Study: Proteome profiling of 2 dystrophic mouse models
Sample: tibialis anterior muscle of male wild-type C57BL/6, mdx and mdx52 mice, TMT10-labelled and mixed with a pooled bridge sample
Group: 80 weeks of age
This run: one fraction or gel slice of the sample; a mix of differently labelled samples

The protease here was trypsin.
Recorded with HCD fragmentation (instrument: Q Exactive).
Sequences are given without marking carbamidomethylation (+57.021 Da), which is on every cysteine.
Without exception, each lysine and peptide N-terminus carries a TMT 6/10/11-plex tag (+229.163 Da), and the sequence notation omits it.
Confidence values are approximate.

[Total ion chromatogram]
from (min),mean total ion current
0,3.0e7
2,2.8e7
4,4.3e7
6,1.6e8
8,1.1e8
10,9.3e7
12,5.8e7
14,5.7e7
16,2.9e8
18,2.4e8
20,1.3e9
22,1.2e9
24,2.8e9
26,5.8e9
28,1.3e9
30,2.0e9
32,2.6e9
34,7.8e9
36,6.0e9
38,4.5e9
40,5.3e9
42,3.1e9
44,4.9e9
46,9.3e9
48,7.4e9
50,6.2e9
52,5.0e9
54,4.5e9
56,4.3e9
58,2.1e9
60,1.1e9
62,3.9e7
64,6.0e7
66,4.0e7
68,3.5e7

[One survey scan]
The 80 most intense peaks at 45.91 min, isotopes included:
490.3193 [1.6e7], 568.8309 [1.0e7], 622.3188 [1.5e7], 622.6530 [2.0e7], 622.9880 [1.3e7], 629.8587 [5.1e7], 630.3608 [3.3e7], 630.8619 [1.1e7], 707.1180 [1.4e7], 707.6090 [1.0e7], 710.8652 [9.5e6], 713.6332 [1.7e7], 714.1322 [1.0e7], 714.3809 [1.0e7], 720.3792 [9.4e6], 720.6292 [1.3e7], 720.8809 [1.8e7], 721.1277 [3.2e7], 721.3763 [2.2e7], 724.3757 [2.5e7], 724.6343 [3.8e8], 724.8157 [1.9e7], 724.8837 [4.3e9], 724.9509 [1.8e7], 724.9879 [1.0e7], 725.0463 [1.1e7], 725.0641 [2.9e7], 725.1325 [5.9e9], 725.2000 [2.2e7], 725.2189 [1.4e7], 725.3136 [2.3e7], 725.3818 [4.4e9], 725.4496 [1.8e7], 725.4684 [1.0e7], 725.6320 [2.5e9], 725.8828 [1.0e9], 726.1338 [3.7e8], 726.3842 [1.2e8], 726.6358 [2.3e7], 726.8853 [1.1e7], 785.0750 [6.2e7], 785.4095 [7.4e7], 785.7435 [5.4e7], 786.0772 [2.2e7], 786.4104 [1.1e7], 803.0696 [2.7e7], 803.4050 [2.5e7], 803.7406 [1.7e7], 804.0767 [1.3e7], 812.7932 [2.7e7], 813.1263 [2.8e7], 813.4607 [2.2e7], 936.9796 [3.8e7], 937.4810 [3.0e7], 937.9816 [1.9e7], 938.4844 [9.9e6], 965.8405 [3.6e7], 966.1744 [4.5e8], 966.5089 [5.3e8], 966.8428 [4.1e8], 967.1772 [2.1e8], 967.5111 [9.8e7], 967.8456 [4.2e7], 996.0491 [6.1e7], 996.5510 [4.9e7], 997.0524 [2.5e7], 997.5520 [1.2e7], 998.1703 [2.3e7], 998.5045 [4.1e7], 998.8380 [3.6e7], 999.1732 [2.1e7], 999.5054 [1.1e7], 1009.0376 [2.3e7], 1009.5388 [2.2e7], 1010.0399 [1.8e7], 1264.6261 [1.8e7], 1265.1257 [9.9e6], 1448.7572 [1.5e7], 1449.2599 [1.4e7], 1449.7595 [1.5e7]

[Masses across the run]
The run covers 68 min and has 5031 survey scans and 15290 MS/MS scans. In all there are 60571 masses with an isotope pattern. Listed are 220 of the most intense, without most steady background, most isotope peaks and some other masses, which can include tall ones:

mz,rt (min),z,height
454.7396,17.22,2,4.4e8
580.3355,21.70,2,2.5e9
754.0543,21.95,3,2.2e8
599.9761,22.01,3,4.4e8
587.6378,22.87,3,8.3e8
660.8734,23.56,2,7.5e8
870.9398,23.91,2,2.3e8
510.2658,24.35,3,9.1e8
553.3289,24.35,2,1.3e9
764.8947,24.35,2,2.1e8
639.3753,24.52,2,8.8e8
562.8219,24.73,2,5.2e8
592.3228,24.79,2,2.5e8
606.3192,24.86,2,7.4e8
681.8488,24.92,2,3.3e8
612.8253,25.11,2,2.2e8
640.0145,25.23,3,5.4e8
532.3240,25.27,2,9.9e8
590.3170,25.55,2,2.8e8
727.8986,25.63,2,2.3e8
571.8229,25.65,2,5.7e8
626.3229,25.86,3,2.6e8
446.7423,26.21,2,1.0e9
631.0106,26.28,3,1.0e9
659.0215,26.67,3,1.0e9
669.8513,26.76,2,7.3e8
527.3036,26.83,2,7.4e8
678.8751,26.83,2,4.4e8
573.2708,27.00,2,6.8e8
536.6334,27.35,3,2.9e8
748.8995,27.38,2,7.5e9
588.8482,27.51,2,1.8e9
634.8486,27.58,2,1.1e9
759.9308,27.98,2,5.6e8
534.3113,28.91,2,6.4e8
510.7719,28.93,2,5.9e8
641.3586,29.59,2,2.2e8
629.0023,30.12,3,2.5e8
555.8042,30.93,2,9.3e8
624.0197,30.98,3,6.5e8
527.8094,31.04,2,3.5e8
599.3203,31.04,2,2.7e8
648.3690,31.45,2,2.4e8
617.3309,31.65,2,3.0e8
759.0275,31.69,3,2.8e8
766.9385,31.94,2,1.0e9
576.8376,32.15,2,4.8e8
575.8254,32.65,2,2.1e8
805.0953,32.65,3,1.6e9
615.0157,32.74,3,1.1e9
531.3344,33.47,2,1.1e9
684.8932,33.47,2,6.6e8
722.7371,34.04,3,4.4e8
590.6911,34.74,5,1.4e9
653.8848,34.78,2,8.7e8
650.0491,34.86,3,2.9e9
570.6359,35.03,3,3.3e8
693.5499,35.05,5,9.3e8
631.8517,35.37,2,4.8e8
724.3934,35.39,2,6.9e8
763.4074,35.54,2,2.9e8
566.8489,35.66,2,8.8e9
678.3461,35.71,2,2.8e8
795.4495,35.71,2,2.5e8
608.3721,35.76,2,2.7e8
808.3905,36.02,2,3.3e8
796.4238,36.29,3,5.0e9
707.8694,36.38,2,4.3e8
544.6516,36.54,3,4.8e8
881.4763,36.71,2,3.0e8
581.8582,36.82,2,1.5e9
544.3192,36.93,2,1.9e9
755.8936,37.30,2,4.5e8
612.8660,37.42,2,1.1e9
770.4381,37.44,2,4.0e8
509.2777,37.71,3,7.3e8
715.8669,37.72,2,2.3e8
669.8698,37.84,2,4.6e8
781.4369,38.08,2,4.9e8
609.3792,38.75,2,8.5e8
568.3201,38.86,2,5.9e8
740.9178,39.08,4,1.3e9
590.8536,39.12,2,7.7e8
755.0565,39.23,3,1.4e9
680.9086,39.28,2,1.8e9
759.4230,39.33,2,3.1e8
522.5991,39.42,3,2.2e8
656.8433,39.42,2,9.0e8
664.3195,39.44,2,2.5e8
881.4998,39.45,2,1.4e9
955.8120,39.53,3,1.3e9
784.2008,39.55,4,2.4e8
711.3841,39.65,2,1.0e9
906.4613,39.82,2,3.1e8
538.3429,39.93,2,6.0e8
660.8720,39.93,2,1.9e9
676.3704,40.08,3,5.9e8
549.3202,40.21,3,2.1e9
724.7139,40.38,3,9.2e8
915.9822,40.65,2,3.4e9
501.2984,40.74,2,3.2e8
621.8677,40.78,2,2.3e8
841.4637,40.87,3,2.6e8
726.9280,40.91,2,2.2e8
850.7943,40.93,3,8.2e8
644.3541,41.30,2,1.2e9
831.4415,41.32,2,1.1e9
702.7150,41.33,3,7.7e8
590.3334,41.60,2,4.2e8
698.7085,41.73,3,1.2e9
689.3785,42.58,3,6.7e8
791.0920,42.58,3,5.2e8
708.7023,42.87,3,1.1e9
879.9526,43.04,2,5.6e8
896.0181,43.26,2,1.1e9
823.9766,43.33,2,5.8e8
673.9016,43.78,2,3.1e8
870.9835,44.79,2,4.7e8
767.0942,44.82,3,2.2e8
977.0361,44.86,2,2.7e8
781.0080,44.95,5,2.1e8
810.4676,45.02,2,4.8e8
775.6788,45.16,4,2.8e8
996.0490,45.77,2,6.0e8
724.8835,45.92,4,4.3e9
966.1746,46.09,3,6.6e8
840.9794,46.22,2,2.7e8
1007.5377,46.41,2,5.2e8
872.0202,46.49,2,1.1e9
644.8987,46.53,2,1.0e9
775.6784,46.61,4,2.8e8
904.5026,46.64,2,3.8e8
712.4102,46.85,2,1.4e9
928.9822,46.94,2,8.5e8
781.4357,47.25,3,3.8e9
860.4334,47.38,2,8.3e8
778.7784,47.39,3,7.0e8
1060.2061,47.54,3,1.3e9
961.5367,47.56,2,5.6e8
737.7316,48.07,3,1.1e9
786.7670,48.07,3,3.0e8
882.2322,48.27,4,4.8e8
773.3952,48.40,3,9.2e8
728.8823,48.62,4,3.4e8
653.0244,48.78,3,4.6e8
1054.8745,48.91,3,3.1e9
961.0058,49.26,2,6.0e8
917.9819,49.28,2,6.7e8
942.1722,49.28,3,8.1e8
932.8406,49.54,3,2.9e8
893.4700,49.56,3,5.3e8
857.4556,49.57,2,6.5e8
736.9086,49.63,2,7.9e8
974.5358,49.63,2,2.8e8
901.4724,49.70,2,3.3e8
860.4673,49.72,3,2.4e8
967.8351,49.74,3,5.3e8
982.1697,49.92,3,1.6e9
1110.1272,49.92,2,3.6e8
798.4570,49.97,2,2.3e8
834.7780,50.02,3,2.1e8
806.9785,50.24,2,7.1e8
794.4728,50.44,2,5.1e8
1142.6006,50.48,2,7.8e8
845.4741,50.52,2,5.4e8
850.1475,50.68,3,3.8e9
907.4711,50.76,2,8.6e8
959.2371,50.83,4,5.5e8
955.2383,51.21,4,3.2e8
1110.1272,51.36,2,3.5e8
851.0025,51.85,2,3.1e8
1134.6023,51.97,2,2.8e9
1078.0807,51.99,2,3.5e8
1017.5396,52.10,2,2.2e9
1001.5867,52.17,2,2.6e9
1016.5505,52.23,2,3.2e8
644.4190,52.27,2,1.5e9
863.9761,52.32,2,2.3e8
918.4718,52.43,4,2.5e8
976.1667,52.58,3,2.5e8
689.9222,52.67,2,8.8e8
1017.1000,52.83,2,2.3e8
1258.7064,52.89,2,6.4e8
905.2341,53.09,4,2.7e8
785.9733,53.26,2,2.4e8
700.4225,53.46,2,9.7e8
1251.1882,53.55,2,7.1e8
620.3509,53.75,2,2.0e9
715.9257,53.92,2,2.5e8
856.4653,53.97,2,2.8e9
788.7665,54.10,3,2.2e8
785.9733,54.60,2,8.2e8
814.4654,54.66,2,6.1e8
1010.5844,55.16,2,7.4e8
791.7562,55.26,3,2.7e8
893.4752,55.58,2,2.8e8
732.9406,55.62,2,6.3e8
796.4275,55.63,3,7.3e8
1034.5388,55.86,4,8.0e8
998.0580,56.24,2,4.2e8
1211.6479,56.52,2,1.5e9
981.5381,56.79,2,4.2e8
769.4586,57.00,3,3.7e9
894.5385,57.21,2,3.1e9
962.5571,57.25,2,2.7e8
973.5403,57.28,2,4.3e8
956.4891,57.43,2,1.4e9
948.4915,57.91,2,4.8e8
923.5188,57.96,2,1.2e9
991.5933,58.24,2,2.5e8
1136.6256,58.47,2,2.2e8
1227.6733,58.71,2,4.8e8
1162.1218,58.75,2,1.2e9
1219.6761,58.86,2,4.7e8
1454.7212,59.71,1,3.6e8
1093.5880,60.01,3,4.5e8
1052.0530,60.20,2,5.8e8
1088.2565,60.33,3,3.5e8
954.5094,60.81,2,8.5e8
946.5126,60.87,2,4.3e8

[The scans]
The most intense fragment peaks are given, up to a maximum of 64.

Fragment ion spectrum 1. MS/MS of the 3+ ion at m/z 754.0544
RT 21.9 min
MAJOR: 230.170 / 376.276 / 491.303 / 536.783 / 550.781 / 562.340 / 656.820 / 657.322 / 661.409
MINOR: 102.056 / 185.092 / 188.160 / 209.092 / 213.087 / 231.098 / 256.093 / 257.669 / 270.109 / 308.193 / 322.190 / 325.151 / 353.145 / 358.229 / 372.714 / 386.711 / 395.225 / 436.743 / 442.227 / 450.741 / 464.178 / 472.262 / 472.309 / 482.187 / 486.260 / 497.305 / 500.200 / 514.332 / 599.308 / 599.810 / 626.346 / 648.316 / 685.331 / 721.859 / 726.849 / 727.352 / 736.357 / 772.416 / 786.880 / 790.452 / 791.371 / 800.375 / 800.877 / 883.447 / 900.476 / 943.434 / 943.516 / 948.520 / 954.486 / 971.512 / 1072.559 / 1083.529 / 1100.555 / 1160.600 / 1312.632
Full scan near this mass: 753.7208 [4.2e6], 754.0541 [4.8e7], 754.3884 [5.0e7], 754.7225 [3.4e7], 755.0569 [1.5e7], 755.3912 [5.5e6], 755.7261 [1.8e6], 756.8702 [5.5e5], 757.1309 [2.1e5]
What each peak is:
- 376.276: y1
- 491.303: y2
- 562.340: y3
- 661.409: y4
- 790.452: y5
- 948.520: y7
- 1160.600: y9
- 358.229: b1
- 514.332: b2
- 257.669: b2(2+)
- 322.190: b3(2+)
- 772.416: b4
- 386.711: b4(2+)
- 900.476: b5
- 450.741: b5(2+)
- 971.512: b6
- 486.260: b6(2+)
- 1100.555: b7
- 550.781: b7(2+)
- 599.308: b8(2+)
- 1312.632: b9
- 656.820: b9(2+)
- 685.331: b10(2+)
- 800.375: b12(2+)
- 736.357: y12-NH3(2+)
- 800.877: y13-NH3(2+)
- 497.305: b2-NH3
- 626.346: b3-NH3
- 883.447: b5-NH3
- 442.227: b5-NH3(2+)
- 954.486: b6-NH3
- 1083.529: b7-NH3
- 726.849: b11-H2O(2+)
- 791.371: b12-H2O(2+)
- 943.516: a6
- 1072.559: a7
- 185.092: int(PD-CO)
- 213.087: int(PD)
- 231.098: int(TE)
- 270.109: int(PDG)
- 500.200: int(PDGTE)
- 102.056: imm(E)
- 230.170: cleaved tag
- 599.810: b8(2+) iso1
- 657.322: b9(2+) iso1
- 727.352: b11-H2O(2+) iso1
Possible identities: {"QREEQAEPDGTEVADK": 0.99}
From: Myosin-4 (Myh4, Q5SX39) (or a close relative)

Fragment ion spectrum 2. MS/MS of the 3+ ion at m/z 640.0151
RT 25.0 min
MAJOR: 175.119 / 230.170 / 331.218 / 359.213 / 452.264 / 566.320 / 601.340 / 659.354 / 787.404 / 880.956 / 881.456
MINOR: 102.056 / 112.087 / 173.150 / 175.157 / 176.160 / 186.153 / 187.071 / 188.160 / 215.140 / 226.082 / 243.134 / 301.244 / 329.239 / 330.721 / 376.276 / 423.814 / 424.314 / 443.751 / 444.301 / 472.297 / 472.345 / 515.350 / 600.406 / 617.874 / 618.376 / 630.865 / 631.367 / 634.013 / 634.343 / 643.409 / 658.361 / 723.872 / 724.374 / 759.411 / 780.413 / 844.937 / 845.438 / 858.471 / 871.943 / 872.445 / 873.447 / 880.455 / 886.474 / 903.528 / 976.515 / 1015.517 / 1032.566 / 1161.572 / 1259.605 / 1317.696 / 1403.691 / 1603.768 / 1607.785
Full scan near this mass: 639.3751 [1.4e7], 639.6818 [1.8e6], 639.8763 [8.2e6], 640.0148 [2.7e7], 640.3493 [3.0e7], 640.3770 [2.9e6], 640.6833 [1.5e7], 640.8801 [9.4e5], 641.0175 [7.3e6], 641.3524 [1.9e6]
What each peak is:
- 175.119: y1
- 330.721: y3(2+)
- 903.528: y5
- 452.264: y5(2+)
- 1032.566: y6
- 566.320: y7(2+)
- 1317.696: y9
- 659.354: y9(2+)
- 723.872: y10(2+)
- 780.413: y11(2+)
- 359.213: b1
- 472.297: b2
- 601.340: b3
- 658.361: b4
- 787.404: b5
- 886.474: b6
- 1015.517: b7
- 515.350: y2-NH3
- 643.409: y3-NH3
- 443.751: y5-NH3(2+)
- 331.218: a1
- 444.301: a2
- 759.411: a5
- 858.471: a6
- 634.013: prec-H2O(3+)
- 634.343: prec-NH3(3+)
- 187.071: int(EG)
- 215.140: int(LE-CO)
- 243.134: int(LE)
- 102.056: imm(E)
- 112.087: imm(R-NH3)
- 230.170: cleaved tag
- 724.374: y10(2+) iso1
Possible identities: {"ELEGEVENEQKR": 0.99}
From: Myosin-1 (Myh1, Q5SX40) (or a close relative)

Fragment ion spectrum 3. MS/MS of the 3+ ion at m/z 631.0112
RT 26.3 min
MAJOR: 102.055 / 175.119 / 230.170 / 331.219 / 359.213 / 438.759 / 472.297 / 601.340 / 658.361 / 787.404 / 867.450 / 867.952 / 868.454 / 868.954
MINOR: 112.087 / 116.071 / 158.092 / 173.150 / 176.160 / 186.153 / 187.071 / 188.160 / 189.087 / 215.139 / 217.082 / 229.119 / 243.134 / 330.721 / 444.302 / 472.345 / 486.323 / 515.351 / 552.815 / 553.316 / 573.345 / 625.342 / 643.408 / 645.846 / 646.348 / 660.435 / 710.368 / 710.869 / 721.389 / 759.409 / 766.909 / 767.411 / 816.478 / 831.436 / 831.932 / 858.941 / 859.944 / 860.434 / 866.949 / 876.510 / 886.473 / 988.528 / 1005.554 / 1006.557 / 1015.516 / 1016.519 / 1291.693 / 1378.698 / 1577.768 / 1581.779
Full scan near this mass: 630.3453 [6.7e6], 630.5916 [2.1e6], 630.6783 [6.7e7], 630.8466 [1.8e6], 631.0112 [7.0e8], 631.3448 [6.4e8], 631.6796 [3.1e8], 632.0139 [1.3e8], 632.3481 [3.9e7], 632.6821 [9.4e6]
What each peak is:
- 175.119: y1
- 660.435: y3
- 330.721: y3(2+)
- 876.510: y5
- 438.759: y5(2+)
- 1005.554: y6
- 552.815: y7(2+)
- 645.846: y9(2+)
- 710.368: y10(2+)
- 766.909: y11(2+)
- 359.213: b1
- 472.297: b2
- 601.340: b3
- 658.361: b4
- 787.404: b5
- 886.473: b6
- 1015.516: b7
- 158.092: y1-NH3
- 515.351: y2-NH3
- 643.408: y3-NH3
- 988.528: y6-NH3
- 868.454: b6-H2O
- 331.219: a1
- 444.302: a2
- 573.345: a3
- 759.409: a5
- 625.342: prec-NH3(3+)
- 187.071: int(EG)
- 189.087: int(ES-CO)
- 215.139: int(LE-CO)
- 217.082: int(ES)
- 229.119: int(EV)
- 243.134: int(LE)
- 486.323: int(QK)
- 102.055: imm(E)
- 112.087: imm(R-NH3)
- 230.170: cleaved tag
- 553.316: y7(2+) iso1
- 646.348: y9(2+) iso1
- 710.869: y10(2+) iso1
- 1006.557: y6 iso1
- 1016.519: b7 iso1
Possible identities: {"ELEGEVESEQKR": 0.99}
From: Myosin-2 (Myh2, G3UW82)

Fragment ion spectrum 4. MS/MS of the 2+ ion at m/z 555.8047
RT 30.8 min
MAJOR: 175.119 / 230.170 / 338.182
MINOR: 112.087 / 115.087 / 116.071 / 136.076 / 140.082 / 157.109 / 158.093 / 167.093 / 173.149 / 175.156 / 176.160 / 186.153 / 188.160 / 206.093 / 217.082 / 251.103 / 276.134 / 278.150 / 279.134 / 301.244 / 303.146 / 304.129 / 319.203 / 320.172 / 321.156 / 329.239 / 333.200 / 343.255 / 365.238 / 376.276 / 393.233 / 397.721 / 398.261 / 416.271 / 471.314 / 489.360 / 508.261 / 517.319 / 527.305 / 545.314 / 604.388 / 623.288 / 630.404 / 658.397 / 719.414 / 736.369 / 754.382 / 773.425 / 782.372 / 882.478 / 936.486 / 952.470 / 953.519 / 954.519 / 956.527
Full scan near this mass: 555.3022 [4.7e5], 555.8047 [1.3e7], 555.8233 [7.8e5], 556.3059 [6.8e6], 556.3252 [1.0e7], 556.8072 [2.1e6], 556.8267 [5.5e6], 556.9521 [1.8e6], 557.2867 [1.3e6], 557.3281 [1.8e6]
What each peak is:
- 175.119: y1
- 338.182: y2
- 782.372: y6
- 329.239: b1
- 416.271: b2
- 545.314: b3
- 658.397: b4
- 773.425: b5
- 936.486: b6
- 157.109: y1-H2O
- 158.093: y1-NH3
- 320.172: y2-H2O
- 321.156: y2-NH3
- 398.261: b2-H2O
- 527.305: b3-H2O
- 301.244: a1
- 517.319: a3
- 630.404: a4
- 217.082: int(SE)
- 112.087: imm(R-NH3)
- 136.076: imm(Y)
- 230.170: cleaved tag
Possible identities: {"VSEIDYR": 0.99}
From: Nebulin (Neb, A0A571BF58)

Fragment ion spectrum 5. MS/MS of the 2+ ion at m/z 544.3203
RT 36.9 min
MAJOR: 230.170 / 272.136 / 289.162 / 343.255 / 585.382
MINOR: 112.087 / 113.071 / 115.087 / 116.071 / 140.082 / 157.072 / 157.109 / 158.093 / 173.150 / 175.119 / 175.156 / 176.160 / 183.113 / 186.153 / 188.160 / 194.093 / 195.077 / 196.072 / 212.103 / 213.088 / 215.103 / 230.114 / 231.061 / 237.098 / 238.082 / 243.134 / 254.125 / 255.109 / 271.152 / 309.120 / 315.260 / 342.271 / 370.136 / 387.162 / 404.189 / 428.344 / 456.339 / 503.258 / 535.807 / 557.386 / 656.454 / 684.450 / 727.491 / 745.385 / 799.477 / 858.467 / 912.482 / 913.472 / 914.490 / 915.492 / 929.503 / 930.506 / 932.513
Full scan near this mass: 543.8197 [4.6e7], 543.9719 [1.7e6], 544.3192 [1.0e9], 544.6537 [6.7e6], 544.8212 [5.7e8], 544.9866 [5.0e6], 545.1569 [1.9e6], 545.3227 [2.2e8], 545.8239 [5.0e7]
What each peak is:
- 175.119: y1
- 289.162: y2
- 404.189: y3
- 503.258: y4
- 745.385: y6
- 343.255: b1
- 456.339: b2
- 585.382: b3
- 684.450: b4
- 799.477: b5
- 157.109: y1-H2O
- 158.093: y1-NH3
- 271.152: y2-H2O
- 272.136: y2-NH3
- 387.162: y3-NH3
- 315.260: a1
- 428.344: a2
- 557.386: a3
- 656.454: a4
- 535.807: prec-NH3(2+)
- 215.103: int(VD)
- 243.134: int(LE)
- 112.087: imm(R-NH3)
- 230.170: cleaved tag
Possible identities: {"LLEVDNR": 0.99}
From: Cytochrome c oxidase subunit 2 (Mtco2, P00405)

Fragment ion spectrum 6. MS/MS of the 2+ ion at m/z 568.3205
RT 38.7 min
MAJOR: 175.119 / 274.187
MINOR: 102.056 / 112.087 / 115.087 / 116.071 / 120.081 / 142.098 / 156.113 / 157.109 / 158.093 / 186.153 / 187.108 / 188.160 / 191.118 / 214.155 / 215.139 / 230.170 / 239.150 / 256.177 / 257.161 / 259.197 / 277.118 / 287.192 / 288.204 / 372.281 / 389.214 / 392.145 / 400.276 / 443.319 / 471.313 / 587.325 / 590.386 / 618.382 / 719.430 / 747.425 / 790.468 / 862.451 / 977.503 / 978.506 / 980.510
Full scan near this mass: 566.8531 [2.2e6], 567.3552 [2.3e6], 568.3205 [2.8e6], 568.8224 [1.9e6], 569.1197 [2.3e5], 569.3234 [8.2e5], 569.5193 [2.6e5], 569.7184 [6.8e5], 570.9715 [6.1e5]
What each peak is:
- 175.119: y1
- 274.187: y2
- 389.214: y3
- 287.192: b1
- 400.276: b2
- 471.313: b3
- 618.382: b4
- 747.425: b5
- 862.451: b6
- 157.109: y1-H2O
- 158.093: y1-NH3
- 256.177: y2-H2O
- 257.161: y2-NH3
- 259.197: a1
- 372.281: a2
- 443.319: a3
- 590.386: a4
- 719.430: a5
- 277.118: int(FE)
- 392.145: int(FED)
- 102.056: imm(E)
- 112.087: imm(R-NH3)
- 120.081: imm(F)
- 230.170: cleaved tag
Possible identities: {"GIAFEDVR": 0.99}
From: Medium-chain specific acyl-CoA dehydrogenase, mitochondrial (Acadm, P45952)

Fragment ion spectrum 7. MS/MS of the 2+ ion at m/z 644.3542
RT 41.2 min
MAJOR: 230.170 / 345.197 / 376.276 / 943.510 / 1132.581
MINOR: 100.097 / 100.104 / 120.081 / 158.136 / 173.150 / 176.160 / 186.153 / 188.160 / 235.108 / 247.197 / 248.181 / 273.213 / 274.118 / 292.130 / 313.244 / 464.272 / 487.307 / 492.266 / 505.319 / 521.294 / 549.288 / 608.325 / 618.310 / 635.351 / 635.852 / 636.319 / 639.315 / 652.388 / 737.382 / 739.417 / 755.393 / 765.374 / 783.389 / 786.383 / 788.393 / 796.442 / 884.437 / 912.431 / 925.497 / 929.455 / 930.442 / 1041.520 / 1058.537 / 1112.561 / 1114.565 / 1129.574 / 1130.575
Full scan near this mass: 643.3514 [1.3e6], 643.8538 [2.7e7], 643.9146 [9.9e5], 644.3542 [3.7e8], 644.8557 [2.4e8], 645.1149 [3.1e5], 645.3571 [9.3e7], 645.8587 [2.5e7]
What each peak is:
- 376.276: y1
- 505.319: y2
- 652.388: y3
- 739.417: y4
- 796.442: y5
- 943.510: y6
- 345.197: b1
- 492.266: b2
- 549.288: b3
- 636.319: b4
- 783.389: b5
- 912.431: b6
- 487.307: y2-H2O
- 925.497: y6-H2O
- 618.310: b4-H2O
- 765.374: b5-H2O
- 464.272: a2
- 521.294: a3
- 608.325: a4
- 755.393: a5
- 884.437: a6
- 635.351: prec-H2O(2+)
- 235.108: int(SF)
- 274.118: int(FGS-H2O)
- 292.130: int(FGS)
- 120.081: imm(F)
- 230.170: cleaved tag
- 635.852: prec-H2O(2+) iso1
Possible identities: {"DFGSFEK": 0.99}
From: Superoxide dismutase [Mn], mitochondrial (Sod2, P09671)

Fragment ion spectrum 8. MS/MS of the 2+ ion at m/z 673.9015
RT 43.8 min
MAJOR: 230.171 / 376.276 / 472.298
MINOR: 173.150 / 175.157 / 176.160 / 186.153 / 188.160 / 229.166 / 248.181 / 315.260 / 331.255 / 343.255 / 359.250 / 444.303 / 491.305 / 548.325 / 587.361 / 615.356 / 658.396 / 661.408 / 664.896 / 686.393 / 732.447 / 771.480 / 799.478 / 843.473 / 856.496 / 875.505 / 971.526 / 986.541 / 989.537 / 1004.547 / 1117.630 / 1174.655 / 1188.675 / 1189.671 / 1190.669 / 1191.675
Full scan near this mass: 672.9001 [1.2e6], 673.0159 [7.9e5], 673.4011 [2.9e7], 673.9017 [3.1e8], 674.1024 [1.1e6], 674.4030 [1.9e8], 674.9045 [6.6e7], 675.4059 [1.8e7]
What each peak is:
- 376.276: y1
- 491.305: y2
- 548.325: y3
- 661.408: y4
- 732.447: y5
- 875.505: y6
- 1004.547: y7
- 343.255: b1
- 472.298: b2
- 615.356: b3
- 686.393: b4
- 799.478: b5
- 856.496: b6
- 971.526: b7
- 359.250: y1-NH3
- 986.541: y7-H2O
- 315.260: a1
- 444.303: a2
- 587.361: a3
- 658.396: a4
- 771.480: a5
- 664.896: prec-H2O(2+)
- 230.171: cleaved tag
Possible identities: {"IEE[+14.0157]ALGDK": 0.90}
From: Beta-enolase (Eno3, P21550)

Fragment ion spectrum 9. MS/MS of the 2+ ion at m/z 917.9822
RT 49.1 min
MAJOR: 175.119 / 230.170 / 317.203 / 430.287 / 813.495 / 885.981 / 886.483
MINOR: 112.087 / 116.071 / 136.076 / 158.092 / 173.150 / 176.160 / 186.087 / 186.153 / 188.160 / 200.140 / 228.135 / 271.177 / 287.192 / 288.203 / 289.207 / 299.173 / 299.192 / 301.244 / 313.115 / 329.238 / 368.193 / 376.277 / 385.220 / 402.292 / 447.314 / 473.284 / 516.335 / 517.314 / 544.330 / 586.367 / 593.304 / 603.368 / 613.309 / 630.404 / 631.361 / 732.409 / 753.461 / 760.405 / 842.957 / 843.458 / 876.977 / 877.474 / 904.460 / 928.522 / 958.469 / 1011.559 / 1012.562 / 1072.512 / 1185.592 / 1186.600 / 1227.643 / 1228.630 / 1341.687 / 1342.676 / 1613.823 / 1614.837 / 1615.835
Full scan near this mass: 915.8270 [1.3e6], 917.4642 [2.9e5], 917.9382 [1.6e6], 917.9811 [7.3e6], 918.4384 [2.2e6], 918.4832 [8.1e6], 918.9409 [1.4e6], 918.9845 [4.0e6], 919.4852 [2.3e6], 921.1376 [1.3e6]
What each peak is:
- 175.119: y1
- 288.203: y2
- 473.284: y4
- 586.367: y5
- 813.495: y7
- 928.522: y8
- 317.203: b1
- 430.287: b2
- 544.330: b3
- 631.361: b4
- 760.405: b5
- 158.092: y1-NH3
- 271.177: y2-NH3
- 385.220: y3-NH3
- 1011.559: y9-CH4SO
- 1186.600: y10-H2O
- 958.469: b7-CH4SO
- 1072.512: b8-CH4SO
- 1185.592: b9-CH4SO
- 289.207: a1
- 402.292: a2
- 516.335: a3
- 603.368: a4
- 732.409: a5
- 885.981: prec-CH4SO(2+)
- 299.173: int(LAN)
- 112.087: imm(R-NH3)
- 230.170: cleaved tag
- 886.483: prec-CH4SO(2+) iso1
- 1012.562: y9-CH4SO iso1
Possible identities: {"SLNSEM[+15.9949]DNILANLR": 0.99}
From: Trifunctional enzyme subunit alpha, mitochondrial (Hadha, Q8BMS1)

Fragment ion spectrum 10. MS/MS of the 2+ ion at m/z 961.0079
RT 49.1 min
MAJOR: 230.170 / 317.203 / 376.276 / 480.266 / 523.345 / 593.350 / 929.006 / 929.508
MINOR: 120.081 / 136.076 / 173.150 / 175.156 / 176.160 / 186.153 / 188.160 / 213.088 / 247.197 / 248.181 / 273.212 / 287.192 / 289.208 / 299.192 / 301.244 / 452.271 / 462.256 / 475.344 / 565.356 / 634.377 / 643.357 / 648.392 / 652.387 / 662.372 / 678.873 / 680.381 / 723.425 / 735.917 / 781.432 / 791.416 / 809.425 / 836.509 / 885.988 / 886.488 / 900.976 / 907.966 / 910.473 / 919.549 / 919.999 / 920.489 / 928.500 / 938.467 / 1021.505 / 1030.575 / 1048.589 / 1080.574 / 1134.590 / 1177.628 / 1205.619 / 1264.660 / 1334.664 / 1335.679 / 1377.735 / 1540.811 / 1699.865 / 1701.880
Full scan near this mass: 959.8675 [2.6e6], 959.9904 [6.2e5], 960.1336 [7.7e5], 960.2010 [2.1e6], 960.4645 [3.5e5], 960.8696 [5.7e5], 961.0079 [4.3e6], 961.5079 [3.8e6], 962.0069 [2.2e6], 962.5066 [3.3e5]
What each peak is:
- 376.276: y1
- 523.345: y2
- 652.387: y3
- 723.425: y4
- 836.509: y5
- 317.203: b1
- 480.266: b2
- 593.350: b3
- 680.381: b4
- 809.425: b5
- 938.467: b6
- 634.377: y3-H2O
- 919.549: y6-CH4SO
- 1048.589: y7-CH4SO
- 1177.628: y8-CH4SO
- 1264.660: y9-CH4SO
- 1540.811: y11-CH4SO
- 462.256: b2-H2O
- 662.372: b4-H2O
- 791.416: b5-H2O
- 1021.505: b7-CH4SO
- 1134.590: b8-CH4SO
- 1205.619: b9-CH4SO
- 1334.664: b10-CH4SO
- 289.208: a1
- 452.271: a2
- 565.356: a3
- 781.432: a5
- 910.473: a6
- 929.006: prec-CH4SO(2+)
- 120.081: imm(F)
- 136.076: imm(Y)
- 230.170: cleaved tag
- 929.508: prec-CH4SO(2+) iso1
- 1335.679: b10-CH4SO iso1
Possible identities: {"SYLSEEM[+15.9949]IAEFK": 0.99}
From: Troponin C, skeletal muscle (Tnnc2, P20801)

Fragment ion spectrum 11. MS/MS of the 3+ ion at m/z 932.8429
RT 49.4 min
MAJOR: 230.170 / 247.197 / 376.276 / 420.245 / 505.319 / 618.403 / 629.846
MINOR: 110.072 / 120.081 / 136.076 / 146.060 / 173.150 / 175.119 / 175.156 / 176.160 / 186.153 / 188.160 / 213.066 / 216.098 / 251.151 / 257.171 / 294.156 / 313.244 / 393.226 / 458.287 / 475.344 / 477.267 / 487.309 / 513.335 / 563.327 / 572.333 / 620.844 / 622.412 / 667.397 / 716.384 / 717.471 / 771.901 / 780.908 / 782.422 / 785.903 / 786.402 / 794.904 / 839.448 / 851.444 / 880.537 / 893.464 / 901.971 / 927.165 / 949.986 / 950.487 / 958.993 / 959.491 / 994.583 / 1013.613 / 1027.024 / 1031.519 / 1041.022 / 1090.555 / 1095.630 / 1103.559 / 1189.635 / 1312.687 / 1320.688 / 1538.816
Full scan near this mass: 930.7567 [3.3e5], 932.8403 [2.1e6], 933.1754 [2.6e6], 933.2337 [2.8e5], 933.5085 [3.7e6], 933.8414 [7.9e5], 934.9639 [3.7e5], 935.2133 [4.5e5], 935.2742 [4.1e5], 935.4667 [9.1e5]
What each peak is:
- 376.276: y1
- 505.319: y2
- 618.403: y3
- 717.471: y4
- 880.537: y5
- 994.583: y6
- 1095.630: y7
- 1538.816: y12
- 420.245: b1
- 477.267: b2
- 572.333: b6(2+)
- 629.846: b7(2+)
- 794.904: b11(2+)
- 851.444: b12(2+)
- 901.971: b13(2+)
- 958.993: b14(2+)
- 487.309: y2-H2O
- 563.327: b6-H2O(2+)
- 620.844: b7-H2O(2+)
- 785.903: b11-H2O(2+)
- 893.464: b13-NH3(2+)
- 949.986: b14-H2O(2+)
- 950.487: b14-NH3(2+)
- 1031.519: b15-H2O(2+)
- 927.165: prec-NH3(3+)
- 216.098: int(TN)
- 667.397: int(PPKD)
- 782.422: int(PPKDD)
- 839.448: int(PPKDDG)
- 136.076: imm(Y)
- 230.170: cleaved tag
- 786.402: b11-H2O(2+) iso1
- 959.491: b14(2+) iso1
Possible identities: {"W[+3.9949]GPPKDDGGSEITNYVLEK": 0.90}
From: Titin (Ttn, A2ASS6)

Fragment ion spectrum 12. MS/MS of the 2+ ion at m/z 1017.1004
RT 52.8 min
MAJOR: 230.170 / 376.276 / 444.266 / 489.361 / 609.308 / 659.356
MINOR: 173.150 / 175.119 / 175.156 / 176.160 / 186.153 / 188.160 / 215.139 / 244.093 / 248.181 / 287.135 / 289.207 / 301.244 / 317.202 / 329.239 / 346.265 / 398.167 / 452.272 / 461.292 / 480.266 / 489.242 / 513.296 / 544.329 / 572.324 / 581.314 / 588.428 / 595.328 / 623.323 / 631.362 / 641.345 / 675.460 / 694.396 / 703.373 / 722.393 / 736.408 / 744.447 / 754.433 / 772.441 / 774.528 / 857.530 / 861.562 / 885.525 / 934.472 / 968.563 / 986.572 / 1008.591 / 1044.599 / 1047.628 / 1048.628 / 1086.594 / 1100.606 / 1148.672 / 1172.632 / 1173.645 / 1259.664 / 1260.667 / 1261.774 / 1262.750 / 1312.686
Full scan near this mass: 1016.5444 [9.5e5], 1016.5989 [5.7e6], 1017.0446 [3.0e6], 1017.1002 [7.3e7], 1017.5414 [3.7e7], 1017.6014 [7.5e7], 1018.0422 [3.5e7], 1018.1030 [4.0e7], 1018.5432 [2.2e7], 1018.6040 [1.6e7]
What each peak is:
- 376.276: y1
- 489.361: y2
- 588.428: y3
- 675.460: y4
- 774.528: y5
- 861.562: y6
- 1047.628: y8
- 1148.672: y9
- 329.239: b1
- 444.266: b2
- 572.324: b3
- 659.356: b4
- 772.441: b5
- 885.525: b6
- 986.572: b7
- 1172.632: b9
- 1259.664: b10
- 641.345: b4-H2O
- 754.433: b5-H2O
- 968.563: b7-H2O
- 301.244: a1
- 544.329: a3
- 631.362: a4
- 744.447: a5
- 857.530: a6
- 1008.591: prec-NH3(2+)
- 215.139: int(LT)
- 244.093: int(DQ)
- 230.170: cleaved tag
- 1048.628: y8 iso1
- 1173.645: b9 iso1
- 1260.667: b10 iso1
Possible identities: {"VDQSILTGESVSVIK": 0.99}
From: Sarcoplasmic/endoplasmic reticulum calcium ATPase 1 (Atp2a1, Q8R429) (or a close relative)

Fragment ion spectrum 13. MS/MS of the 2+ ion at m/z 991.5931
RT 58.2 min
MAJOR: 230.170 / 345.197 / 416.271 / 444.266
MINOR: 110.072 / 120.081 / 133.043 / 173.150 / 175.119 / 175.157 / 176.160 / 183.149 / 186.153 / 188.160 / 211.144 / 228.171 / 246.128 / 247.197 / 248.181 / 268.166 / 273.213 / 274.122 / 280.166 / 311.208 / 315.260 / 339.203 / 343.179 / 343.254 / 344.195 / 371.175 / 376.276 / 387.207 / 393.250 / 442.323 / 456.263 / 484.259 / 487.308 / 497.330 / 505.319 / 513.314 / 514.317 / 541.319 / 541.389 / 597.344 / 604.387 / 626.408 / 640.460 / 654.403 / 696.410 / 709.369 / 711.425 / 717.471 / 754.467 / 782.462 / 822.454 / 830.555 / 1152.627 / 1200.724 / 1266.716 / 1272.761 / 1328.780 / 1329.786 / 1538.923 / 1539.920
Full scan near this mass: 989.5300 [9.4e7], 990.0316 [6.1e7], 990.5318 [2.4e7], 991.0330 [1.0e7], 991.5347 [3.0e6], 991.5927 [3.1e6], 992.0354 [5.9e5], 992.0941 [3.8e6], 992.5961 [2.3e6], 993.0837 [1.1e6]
What each peak is:
- 376.276: y1
- 505.319: y2
- 604.387: y3
- 717.471: y4
- 830.555: y5
- 1200.724: y8
- 1328.780: y10
- 1538.923: y12
- 345.197: b1
- 444.266: b2
- 541.319: b3
- 654.403: b4
- 711.425: b5
- 782.462: b6
- 1152.627: b9
- 487.308: y2-H2O
- 416.271: a2
- 626.408: a4
- 754.467: a6
- 183.149: int(PL-CO)
- 211.144: int(PL)
- 246.128: int(LC-CO)
- 268.166: int(PLG)
- 274.122: int(LC)
- 339.203: int(PLGA)
- 371.175: int(PLC)
- 387.207: int(LCI)
- 484.259: int(PLCI)
- 597.344: int(PLCII)
- 696.410: int(PLCIIV)
- 133.043: imm(C(cam))
- 230.170: cleaved tag
- 1329.786: y10 iso1
- 1539.920: y12 iso1
Possible identities: {"DVPLGAPLCIIVEK": 0.99}
From: Dihydrolipoyllysine-residue acetyltransferase component of pyruvate dehydrogenase complex, mitochondrial (Dlat, Q8BMF4)

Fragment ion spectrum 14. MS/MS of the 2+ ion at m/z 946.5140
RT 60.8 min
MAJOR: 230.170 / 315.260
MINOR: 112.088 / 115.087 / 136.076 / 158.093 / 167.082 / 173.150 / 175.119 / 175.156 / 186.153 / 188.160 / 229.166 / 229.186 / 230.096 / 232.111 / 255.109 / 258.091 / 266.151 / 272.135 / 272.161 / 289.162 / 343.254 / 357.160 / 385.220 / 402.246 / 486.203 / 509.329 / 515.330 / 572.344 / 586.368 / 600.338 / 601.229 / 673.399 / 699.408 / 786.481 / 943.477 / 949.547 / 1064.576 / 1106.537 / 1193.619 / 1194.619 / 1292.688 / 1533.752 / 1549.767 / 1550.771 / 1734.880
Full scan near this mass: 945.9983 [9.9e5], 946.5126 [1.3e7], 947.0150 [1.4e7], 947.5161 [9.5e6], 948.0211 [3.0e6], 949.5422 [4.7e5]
What each peak is:
- 175.119: y1
- 289.162: y2
- 402.246: y3
- 515.330: y4
- 586.368: y5
- 673.399: y6
- 786.481: y7
- 949.547: y8
- 1064.576: y9
- 1193.619: y10
- 1292.688: y11
- 1549.767: y13
- 343.254: b1
- 600.338: b3
- 699.408: b4
- 943.477: b6
- 1106.537: b7
- 158.093: y1-NH3
- 272.135: y2-NH3
- 385.220: y3-NH3
- 315.260: a1
- 572.344: a3
- 230.096: int(PC-CO)
- 258.091: int(PC)
- 272.161: int(LSA)
- 357.160: int(PCV)
- 486.203: int(PCVE)
- 601.229: int(PCVED)
- 112.088: imm(R-NH3)
- 136.076: imm(Y)
- 230.170: cleaved tag
- 1194.619: y10 iso1
Possible identities: {"LPCVEDYLSAILNR": 0.99}
From: Albumin (Alb, P07724)

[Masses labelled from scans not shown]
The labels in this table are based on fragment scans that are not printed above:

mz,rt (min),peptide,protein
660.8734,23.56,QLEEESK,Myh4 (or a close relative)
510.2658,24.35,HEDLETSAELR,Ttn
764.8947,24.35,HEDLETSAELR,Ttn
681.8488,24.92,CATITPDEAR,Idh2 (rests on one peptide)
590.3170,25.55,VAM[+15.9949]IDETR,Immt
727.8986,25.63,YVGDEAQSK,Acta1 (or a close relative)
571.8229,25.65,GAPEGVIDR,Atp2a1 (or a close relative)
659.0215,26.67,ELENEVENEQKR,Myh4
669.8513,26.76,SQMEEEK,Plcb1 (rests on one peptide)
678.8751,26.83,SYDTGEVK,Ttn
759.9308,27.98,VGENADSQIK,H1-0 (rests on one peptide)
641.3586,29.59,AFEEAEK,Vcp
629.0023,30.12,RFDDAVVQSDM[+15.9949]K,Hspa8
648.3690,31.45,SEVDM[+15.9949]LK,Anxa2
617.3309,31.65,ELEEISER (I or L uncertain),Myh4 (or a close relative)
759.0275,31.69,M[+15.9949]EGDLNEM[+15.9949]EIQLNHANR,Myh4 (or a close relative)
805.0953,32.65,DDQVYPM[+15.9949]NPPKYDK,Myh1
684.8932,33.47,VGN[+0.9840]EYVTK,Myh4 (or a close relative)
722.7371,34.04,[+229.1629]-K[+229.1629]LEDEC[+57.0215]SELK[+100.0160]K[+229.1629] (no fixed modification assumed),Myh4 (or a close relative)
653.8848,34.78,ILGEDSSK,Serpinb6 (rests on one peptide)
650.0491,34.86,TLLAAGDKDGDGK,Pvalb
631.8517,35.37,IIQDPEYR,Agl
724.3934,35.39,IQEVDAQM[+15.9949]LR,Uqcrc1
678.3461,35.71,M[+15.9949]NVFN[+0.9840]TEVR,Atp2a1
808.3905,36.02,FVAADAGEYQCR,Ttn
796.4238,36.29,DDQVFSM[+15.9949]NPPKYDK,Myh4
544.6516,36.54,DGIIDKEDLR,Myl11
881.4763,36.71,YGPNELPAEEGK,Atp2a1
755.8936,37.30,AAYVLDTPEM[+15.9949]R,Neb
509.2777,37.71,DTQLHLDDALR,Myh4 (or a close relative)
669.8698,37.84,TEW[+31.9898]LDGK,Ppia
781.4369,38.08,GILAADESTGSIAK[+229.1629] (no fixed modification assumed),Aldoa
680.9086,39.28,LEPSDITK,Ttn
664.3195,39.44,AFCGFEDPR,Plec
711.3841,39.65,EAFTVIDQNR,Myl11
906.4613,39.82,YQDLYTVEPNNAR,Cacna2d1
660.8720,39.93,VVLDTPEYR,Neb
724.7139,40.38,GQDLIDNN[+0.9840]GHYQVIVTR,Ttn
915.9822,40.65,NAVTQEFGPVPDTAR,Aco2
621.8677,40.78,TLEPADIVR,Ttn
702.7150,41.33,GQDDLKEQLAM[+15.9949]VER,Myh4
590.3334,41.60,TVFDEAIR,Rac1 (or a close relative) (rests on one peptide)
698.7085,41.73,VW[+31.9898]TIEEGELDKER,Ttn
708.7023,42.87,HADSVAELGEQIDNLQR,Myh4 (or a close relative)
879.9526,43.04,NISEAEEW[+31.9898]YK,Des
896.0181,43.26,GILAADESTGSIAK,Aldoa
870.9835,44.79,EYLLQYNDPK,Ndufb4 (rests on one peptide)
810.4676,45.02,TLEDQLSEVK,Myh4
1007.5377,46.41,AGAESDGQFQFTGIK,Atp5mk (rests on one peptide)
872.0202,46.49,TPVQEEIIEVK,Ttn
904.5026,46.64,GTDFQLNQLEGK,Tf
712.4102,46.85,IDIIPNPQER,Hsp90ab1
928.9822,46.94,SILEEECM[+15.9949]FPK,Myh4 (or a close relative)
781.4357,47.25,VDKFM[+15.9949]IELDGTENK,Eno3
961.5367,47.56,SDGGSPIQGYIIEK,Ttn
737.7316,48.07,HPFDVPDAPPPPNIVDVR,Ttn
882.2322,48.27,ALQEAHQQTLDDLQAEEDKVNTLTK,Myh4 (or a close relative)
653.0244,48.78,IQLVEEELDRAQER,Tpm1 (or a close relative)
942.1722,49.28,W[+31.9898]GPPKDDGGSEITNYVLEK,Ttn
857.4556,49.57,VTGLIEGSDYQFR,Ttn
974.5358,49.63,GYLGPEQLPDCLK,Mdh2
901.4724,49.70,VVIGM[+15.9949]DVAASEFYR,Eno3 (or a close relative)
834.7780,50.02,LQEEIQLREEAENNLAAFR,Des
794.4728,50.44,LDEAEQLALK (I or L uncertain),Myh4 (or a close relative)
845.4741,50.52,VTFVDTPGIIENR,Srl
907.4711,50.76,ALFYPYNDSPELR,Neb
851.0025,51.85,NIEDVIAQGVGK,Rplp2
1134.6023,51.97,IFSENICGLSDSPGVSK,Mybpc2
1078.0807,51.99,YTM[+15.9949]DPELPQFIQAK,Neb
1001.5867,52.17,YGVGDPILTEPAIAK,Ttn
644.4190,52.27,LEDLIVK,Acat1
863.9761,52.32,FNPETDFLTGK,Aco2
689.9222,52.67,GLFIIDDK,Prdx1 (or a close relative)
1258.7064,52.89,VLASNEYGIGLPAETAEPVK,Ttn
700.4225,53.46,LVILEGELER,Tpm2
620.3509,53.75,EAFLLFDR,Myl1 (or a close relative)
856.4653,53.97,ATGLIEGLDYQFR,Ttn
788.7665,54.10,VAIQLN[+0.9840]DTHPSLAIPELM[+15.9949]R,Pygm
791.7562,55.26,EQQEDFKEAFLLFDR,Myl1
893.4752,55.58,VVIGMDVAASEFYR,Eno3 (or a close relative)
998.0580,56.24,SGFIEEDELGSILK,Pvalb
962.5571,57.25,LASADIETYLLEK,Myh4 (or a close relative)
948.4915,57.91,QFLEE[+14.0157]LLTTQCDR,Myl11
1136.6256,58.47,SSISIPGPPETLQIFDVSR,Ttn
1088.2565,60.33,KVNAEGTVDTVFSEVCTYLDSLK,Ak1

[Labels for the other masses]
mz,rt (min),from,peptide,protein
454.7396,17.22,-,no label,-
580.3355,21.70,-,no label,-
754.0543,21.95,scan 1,QREEQAEPDGTEVADK,Myh4 (or a close relative)
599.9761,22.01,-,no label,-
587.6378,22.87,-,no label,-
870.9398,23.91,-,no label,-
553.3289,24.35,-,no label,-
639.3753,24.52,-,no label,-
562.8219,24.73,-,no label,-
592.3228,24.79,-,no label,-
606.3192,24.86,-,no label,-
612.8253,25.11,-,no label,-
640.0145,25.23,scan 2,ELEGEVENEQKR,Myh1 (or a close relative)
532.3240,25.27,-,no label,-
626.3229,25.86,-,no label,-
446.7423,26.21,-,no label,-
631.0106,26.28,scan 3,ELEGEVESEQKR,Myh2
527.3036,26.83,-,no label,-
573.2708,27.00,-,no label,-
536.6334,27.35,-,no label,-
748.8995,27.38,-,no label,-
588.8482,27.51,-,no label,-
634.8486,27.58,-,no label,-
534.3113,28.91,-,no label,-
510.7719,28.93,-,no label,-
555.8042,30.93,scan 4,VSEIDYR,Neb
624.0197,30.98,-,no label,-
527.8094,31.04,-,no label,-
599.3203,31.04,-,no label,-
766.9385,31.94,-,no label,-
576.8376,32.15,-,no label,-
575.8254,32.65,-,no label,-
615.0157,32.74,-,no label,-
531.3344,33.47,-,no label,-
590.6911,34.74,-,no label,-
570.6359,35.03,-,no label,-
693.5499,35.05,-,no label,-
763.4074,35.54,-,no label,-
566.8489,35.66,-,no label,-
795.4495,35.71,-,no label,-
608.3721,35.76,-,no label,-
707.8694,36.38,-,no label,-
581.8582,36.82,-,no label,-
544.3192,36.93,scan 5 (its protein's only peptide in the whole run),LLEVDNR,Mtco2 (rests on one peptide)
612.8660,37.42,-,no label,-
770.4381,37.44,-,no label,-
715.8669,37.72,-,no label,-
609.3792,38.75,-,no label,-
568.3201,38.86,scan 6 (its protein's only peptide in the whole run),GIAFEDVR,Acadm (rests on one peptide)
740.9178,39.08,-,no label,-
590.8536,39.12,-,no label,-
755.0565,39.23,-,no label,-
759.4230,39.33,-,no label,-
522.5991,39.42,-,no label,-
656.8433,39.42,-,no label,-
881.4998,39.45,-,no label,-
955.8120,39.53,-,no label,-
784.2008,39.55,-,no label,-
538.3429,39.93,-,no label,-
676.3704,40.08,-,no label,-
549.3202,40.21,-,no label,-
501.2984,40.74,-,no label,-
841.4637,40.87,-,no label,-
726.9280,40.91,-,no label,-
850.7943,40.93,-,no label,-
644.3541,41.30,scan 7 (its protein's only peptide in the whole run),DFGSFEK,Sod2 (rests on one peptide)
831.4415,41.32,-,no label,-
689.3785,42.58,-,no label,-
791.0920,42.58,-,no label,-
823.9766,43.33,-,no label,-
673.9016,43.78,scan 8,IEE[+14.0157]ALGDK,Eno3
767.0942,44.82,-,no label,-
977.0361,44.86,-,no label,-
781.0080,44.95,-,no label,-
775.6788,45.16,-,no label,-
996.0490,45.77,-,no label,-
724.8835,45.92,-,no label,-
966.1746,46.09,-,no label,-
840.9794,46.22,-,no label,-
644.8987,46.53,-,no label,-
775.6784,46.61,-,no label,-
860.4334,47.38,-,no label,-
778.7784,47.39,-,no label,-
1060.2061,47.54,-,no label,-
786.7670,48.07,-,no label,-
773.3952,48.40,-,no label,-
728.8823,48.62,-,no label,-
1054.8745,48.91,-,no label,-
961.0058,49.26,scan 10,SYLSEEM[+15.9949]IAEFK,Tnnc2
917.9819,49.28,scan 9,SLNSEM[+15.9949]DNILANLR,Hadha
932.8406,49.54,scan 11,W[+3.9949]GPPKDDGGSEITNYVLEK,Ttn
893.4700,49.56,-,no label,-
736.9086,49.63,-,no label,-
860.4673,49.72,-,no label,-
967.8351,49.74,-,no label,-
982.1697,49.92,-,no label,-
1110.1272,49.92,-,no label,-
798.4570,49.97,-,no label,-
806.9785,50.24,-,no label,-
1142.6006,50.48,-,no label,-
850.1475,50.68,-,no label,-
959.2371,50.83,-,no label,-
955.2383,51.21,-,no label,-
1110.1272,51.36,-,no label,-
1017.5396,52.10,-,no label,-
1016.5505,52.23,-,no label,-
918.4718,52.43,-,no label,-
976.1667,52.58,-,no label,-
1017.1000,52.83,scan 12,VDQSILTGESVSVIK,Atp2a1 (or a close relative)
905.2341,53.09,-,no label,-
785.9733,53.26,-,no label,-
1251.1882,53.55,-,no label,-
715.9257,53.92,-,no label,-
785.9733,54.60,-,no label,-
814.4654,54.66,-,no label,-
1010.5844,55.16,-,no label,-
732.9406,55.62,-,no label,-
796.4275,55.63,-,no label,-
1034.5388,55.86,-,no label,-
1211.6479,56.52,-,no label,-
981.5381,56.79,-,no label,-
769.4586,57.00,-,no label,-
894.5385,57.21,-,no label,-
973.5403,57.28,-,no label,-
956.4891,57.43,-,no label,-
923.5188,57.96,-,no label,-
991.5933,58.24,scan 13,DVPLGAPLCIIVEK,Dlat
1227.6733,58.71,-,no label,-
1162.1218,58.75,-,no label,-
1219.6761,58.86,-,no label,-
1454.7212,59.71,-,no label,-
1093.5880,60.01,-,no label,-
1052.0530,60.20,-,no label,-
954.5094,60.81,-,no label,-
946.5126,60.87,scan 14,LPCVEDYLSAILNR,Alb

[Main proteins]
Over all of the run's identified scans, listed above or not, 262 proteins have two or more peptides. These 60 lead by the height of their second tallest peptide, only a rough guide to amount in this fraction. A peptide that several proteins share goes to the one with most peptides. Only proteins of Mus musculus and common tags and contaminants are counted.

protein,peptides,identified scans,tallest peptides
"Titin (Ttn, A2ASS6)",236,296,2.9e9 2.8e9 2.6e9
"Myosin-4 (Myh4, Q5SX39)",89,192,5.0e9 1.1e9 1.0e9
"Nebulin (Neb, A0A571BF58)",78,90,1.9e9 9.3e8 8.6e8
"Actin, alpha skeletal muscle (Acta1, P68134)",12,24,8.3e8 5.5e8 3.2e8
"Myosin-1 (Myh1, Q5SX40)",34,62,1.6e9 5.4e8 4.8e8
"Myosin regulatory light chain 11 (Myl11, P97457)",11,23,1.0e9 4.8e8 4.8e8
"Parvalbumin alpha (Pvalb, P32848)",5,13,2.9e9 4.2e8 7.5e6
"Beta-enolase (Eno3, P21550)",10,23,3.8e9 3.3e8 3.1e8
"Sarcoplasmic/endoplasmic reticulum calcium ATPase 1 (Atp2a1, Q8R429)",18,31,5.7e8 3.0e8 2.8e8
"Myosin light chain 1/3, skeletal muscle isoform (Myl1, P05977)",10,18,2.0e9 2.7e8 7.0e7
"Aconitate hydratase, mitochondrial (Aco2, Q99KI0)",12,17,3.4e9 2.3e8 3.5e7
"Desmin (Des, P31001)",10,20,5.6e8 2.1e8 2.0e8
"Tropomyosin alpha-1 chain (Tpm1, P58771)",14,24,4.6e8 1.9e8 1.8e8
"Glycogen debranching enzyme (Agl, F8VPN4)",5,6,4.8e8 1.9e8 4.3e6
"Fructose-bisphosphate aldolase A (Aldoa, P05064)",7,11,1.1e9 1.8e8 9.7e7
"L-lactate dehydrogenase A chain (Ldha, P06151)",3,3,3.7e8 1.6e8 1.8e7
"Plectin (Plec, Q9QXS1)",22,24,2.5e8 1.3e8 5.3e7
"Creatine kinase M-type (Ckm, P07310)",11,17,2.9e8 1.3e8 9.1e7
"Glycogen phosphorylase, muscle form (Pygm, Q9WUB3)",10,12,2.2e8 1.2e8 6.9e7
"Myomesin 2 (Myom2, Q14BI5)",15,33,1.9e8 1.1e8 9.8e7
"Tropomyosin beta chain (Tpm2, P58774)",9,13,9.7e8 1.1e8 9.1e7
"Transitional endoplasmic reticulum ATPase (Vcp, Q01853)",6,8,2.2e8 1.1e8 3.4e7
"ATP synthase F(1) complex subunit alpha, mitochondrial (Atp5f1a, Q03265)",8,18,1.4e8 1.0e8 9.1e7
"ATP synthase F(1) complex catalytic subunit beta, mitochondrial (Atp5f1b, P56480)",6,9,2.0e8 1.0e8 2.5e7
"Basement membrane-specific heparan sulfate proteoglycan core protein (Hspg2, Q05793)",4,5,1.2e8 8.5e7 6.9e6
"Troponin C, skeletal muscle (Tnnc2, P20801)",7,17,6.0e8 7.4e7 6.1e7
"Adenylate kinase isoenzyme 1 (Ak1, Q9R0Y5)",7,17,3.5e8 7.2e7 1.4e7
"ADP/ATP translocase 1 (Slc25a4, P48962)",2,3,1.5e8 6.4e7
"Albumin (Alb, P07724)",8,10,4.3e8 6.3e7 5.6e7
"Alpha-actinin-3 (Actn3, O88990)",14,16,1.1e8 6.0e7 5.9e7
"NADH-ubiquinone oxidoreductase 75 kDa subunit, mitochondrial (Ndufs1, Q91VD9)",4,4,1.3e8 5.6e7 5.8e6
"Laminin subunit alpha-2 (Lama2, Q60675)",8,8,1.4e8 5.3e7 6.1e6
"Pyruvate kinase PKM (Pkm, P52480)",6,6,1.5e8 5.0e7 4.4e7
"Probable ATP-dependent RNA helicase DDX5 (Ddx5, Q61656)",2,3,6.0e7 5.0e7
"Myosin-2 (Myh2, G3UW82)",6,9,1.0e9 4.7e7 5.1e6
"Troponin T, fast skeletal muscle (Tnnt3, Q9QZ47)",6,9,8.0e7 4.6e7 2.7e7
"Myosin-binding protein C, fast-type (Mybpc2, Q5XKE0)",19,22,2.8e9 4.2e7 2.4e7
"Malate dehydrogenase, cytoplasmic (Mdh1, P14152)",4,5,7.8e7 4.0e7 2.9e7
"Microtubule-associated protein (Map4, A0A0G2JFH2)",2,3,1.3e8 4.0e7
"ATP synthase peripheral stalk subunit d, mitochondrial (Atp5pd, Q9DCX2)",2,6,7.2e7 3.8e7
"Electron transfer flavoprotein-ubiquinone oxidoreductase, mitochondrial (Etfdh, Q921G7)",2,5,1.5e8 3.7e7
"Ryanodine receptor 1 (Ryr1, E9PZQ0)",15,21,6.3e7 3.5e7 2.8e7
"Cytochrome b-c1 complex subunit 1, mitochondrial (Uqcrc1, Q9CZ13)",4,7,6.9e8 3.3e7 2.1e7
"Serine/threonine-protein phosphatase 5 (Ppp5c, Q60676)",2,2,4.5e7 3.3e7
"Myosin-binding protein C, slow-type (Mybpc1, Q6P6L5)",13,14,1.4e8 3.2e7 2.9e7
"Sarcalumenin (Srl, Q7TQ48)",7,8,5.4e8 3.2e7 2.5e7
"Carbonic anhydrase 3 (Ca3, P16015)",3,6,7.0e7 3.0e7 1.2e7
"Alpha-actinin-2 (Actn2, Q9JI91)",12,15,1.4e8 2.7e7 2.0e7
"MICOS complex subunit Mic60 (Immt, Q8CAQ8)",5,7,2.8e8 2.7e7 1.1e7
"Citrate synthase, mitochondrial (Cs, Q9CZU6)",2,4,2.0e8 2.6e7
"UTP--glucose-1-phosphate uridylyltransferase (Ugp2, Q91ZJ5)",3,3,1.6e8 2.3e7 1.5e6
"AMP deaminase 1 (Ampd1, Q3V1D3)",9,10,3.0e7 2.2e7 1.7e7
"Very long-chain specific acyl-CoA dehydrogenase, mitochondrial (Acadvl, P50544)",5,7,5.9e7 2.2e7 6.0e6
"Serotransferrin (Tf, Q921I1)",5,6,3.8e8 2.2e7 1.0e7
"Dystrophin (Dmd, P11531)",4,5,6.1e7 2.2e7 1.6e7
"Peroxiredoxin-1 (Prdx1, P35700)",3,4,8.8e8 2.2e7 1.2e7
"Myomesin-1 (Myom1, Q62234)",15,20,8.2e7 2.1e7 1.0e7
"Myosin-6 (Myh6, Q02566) (or a close relative)",5,5,2.6e7 2.1e7 1.8e7
"Spectrin beta chain, non-erythrocytic 1 (Sptbn1, Q62261)",4,4,3.6e7 2.1e7 4.0e6
"Laminin subunit beta-1 (Lamb1, P02469)",2,2,1.9e8 2.1e7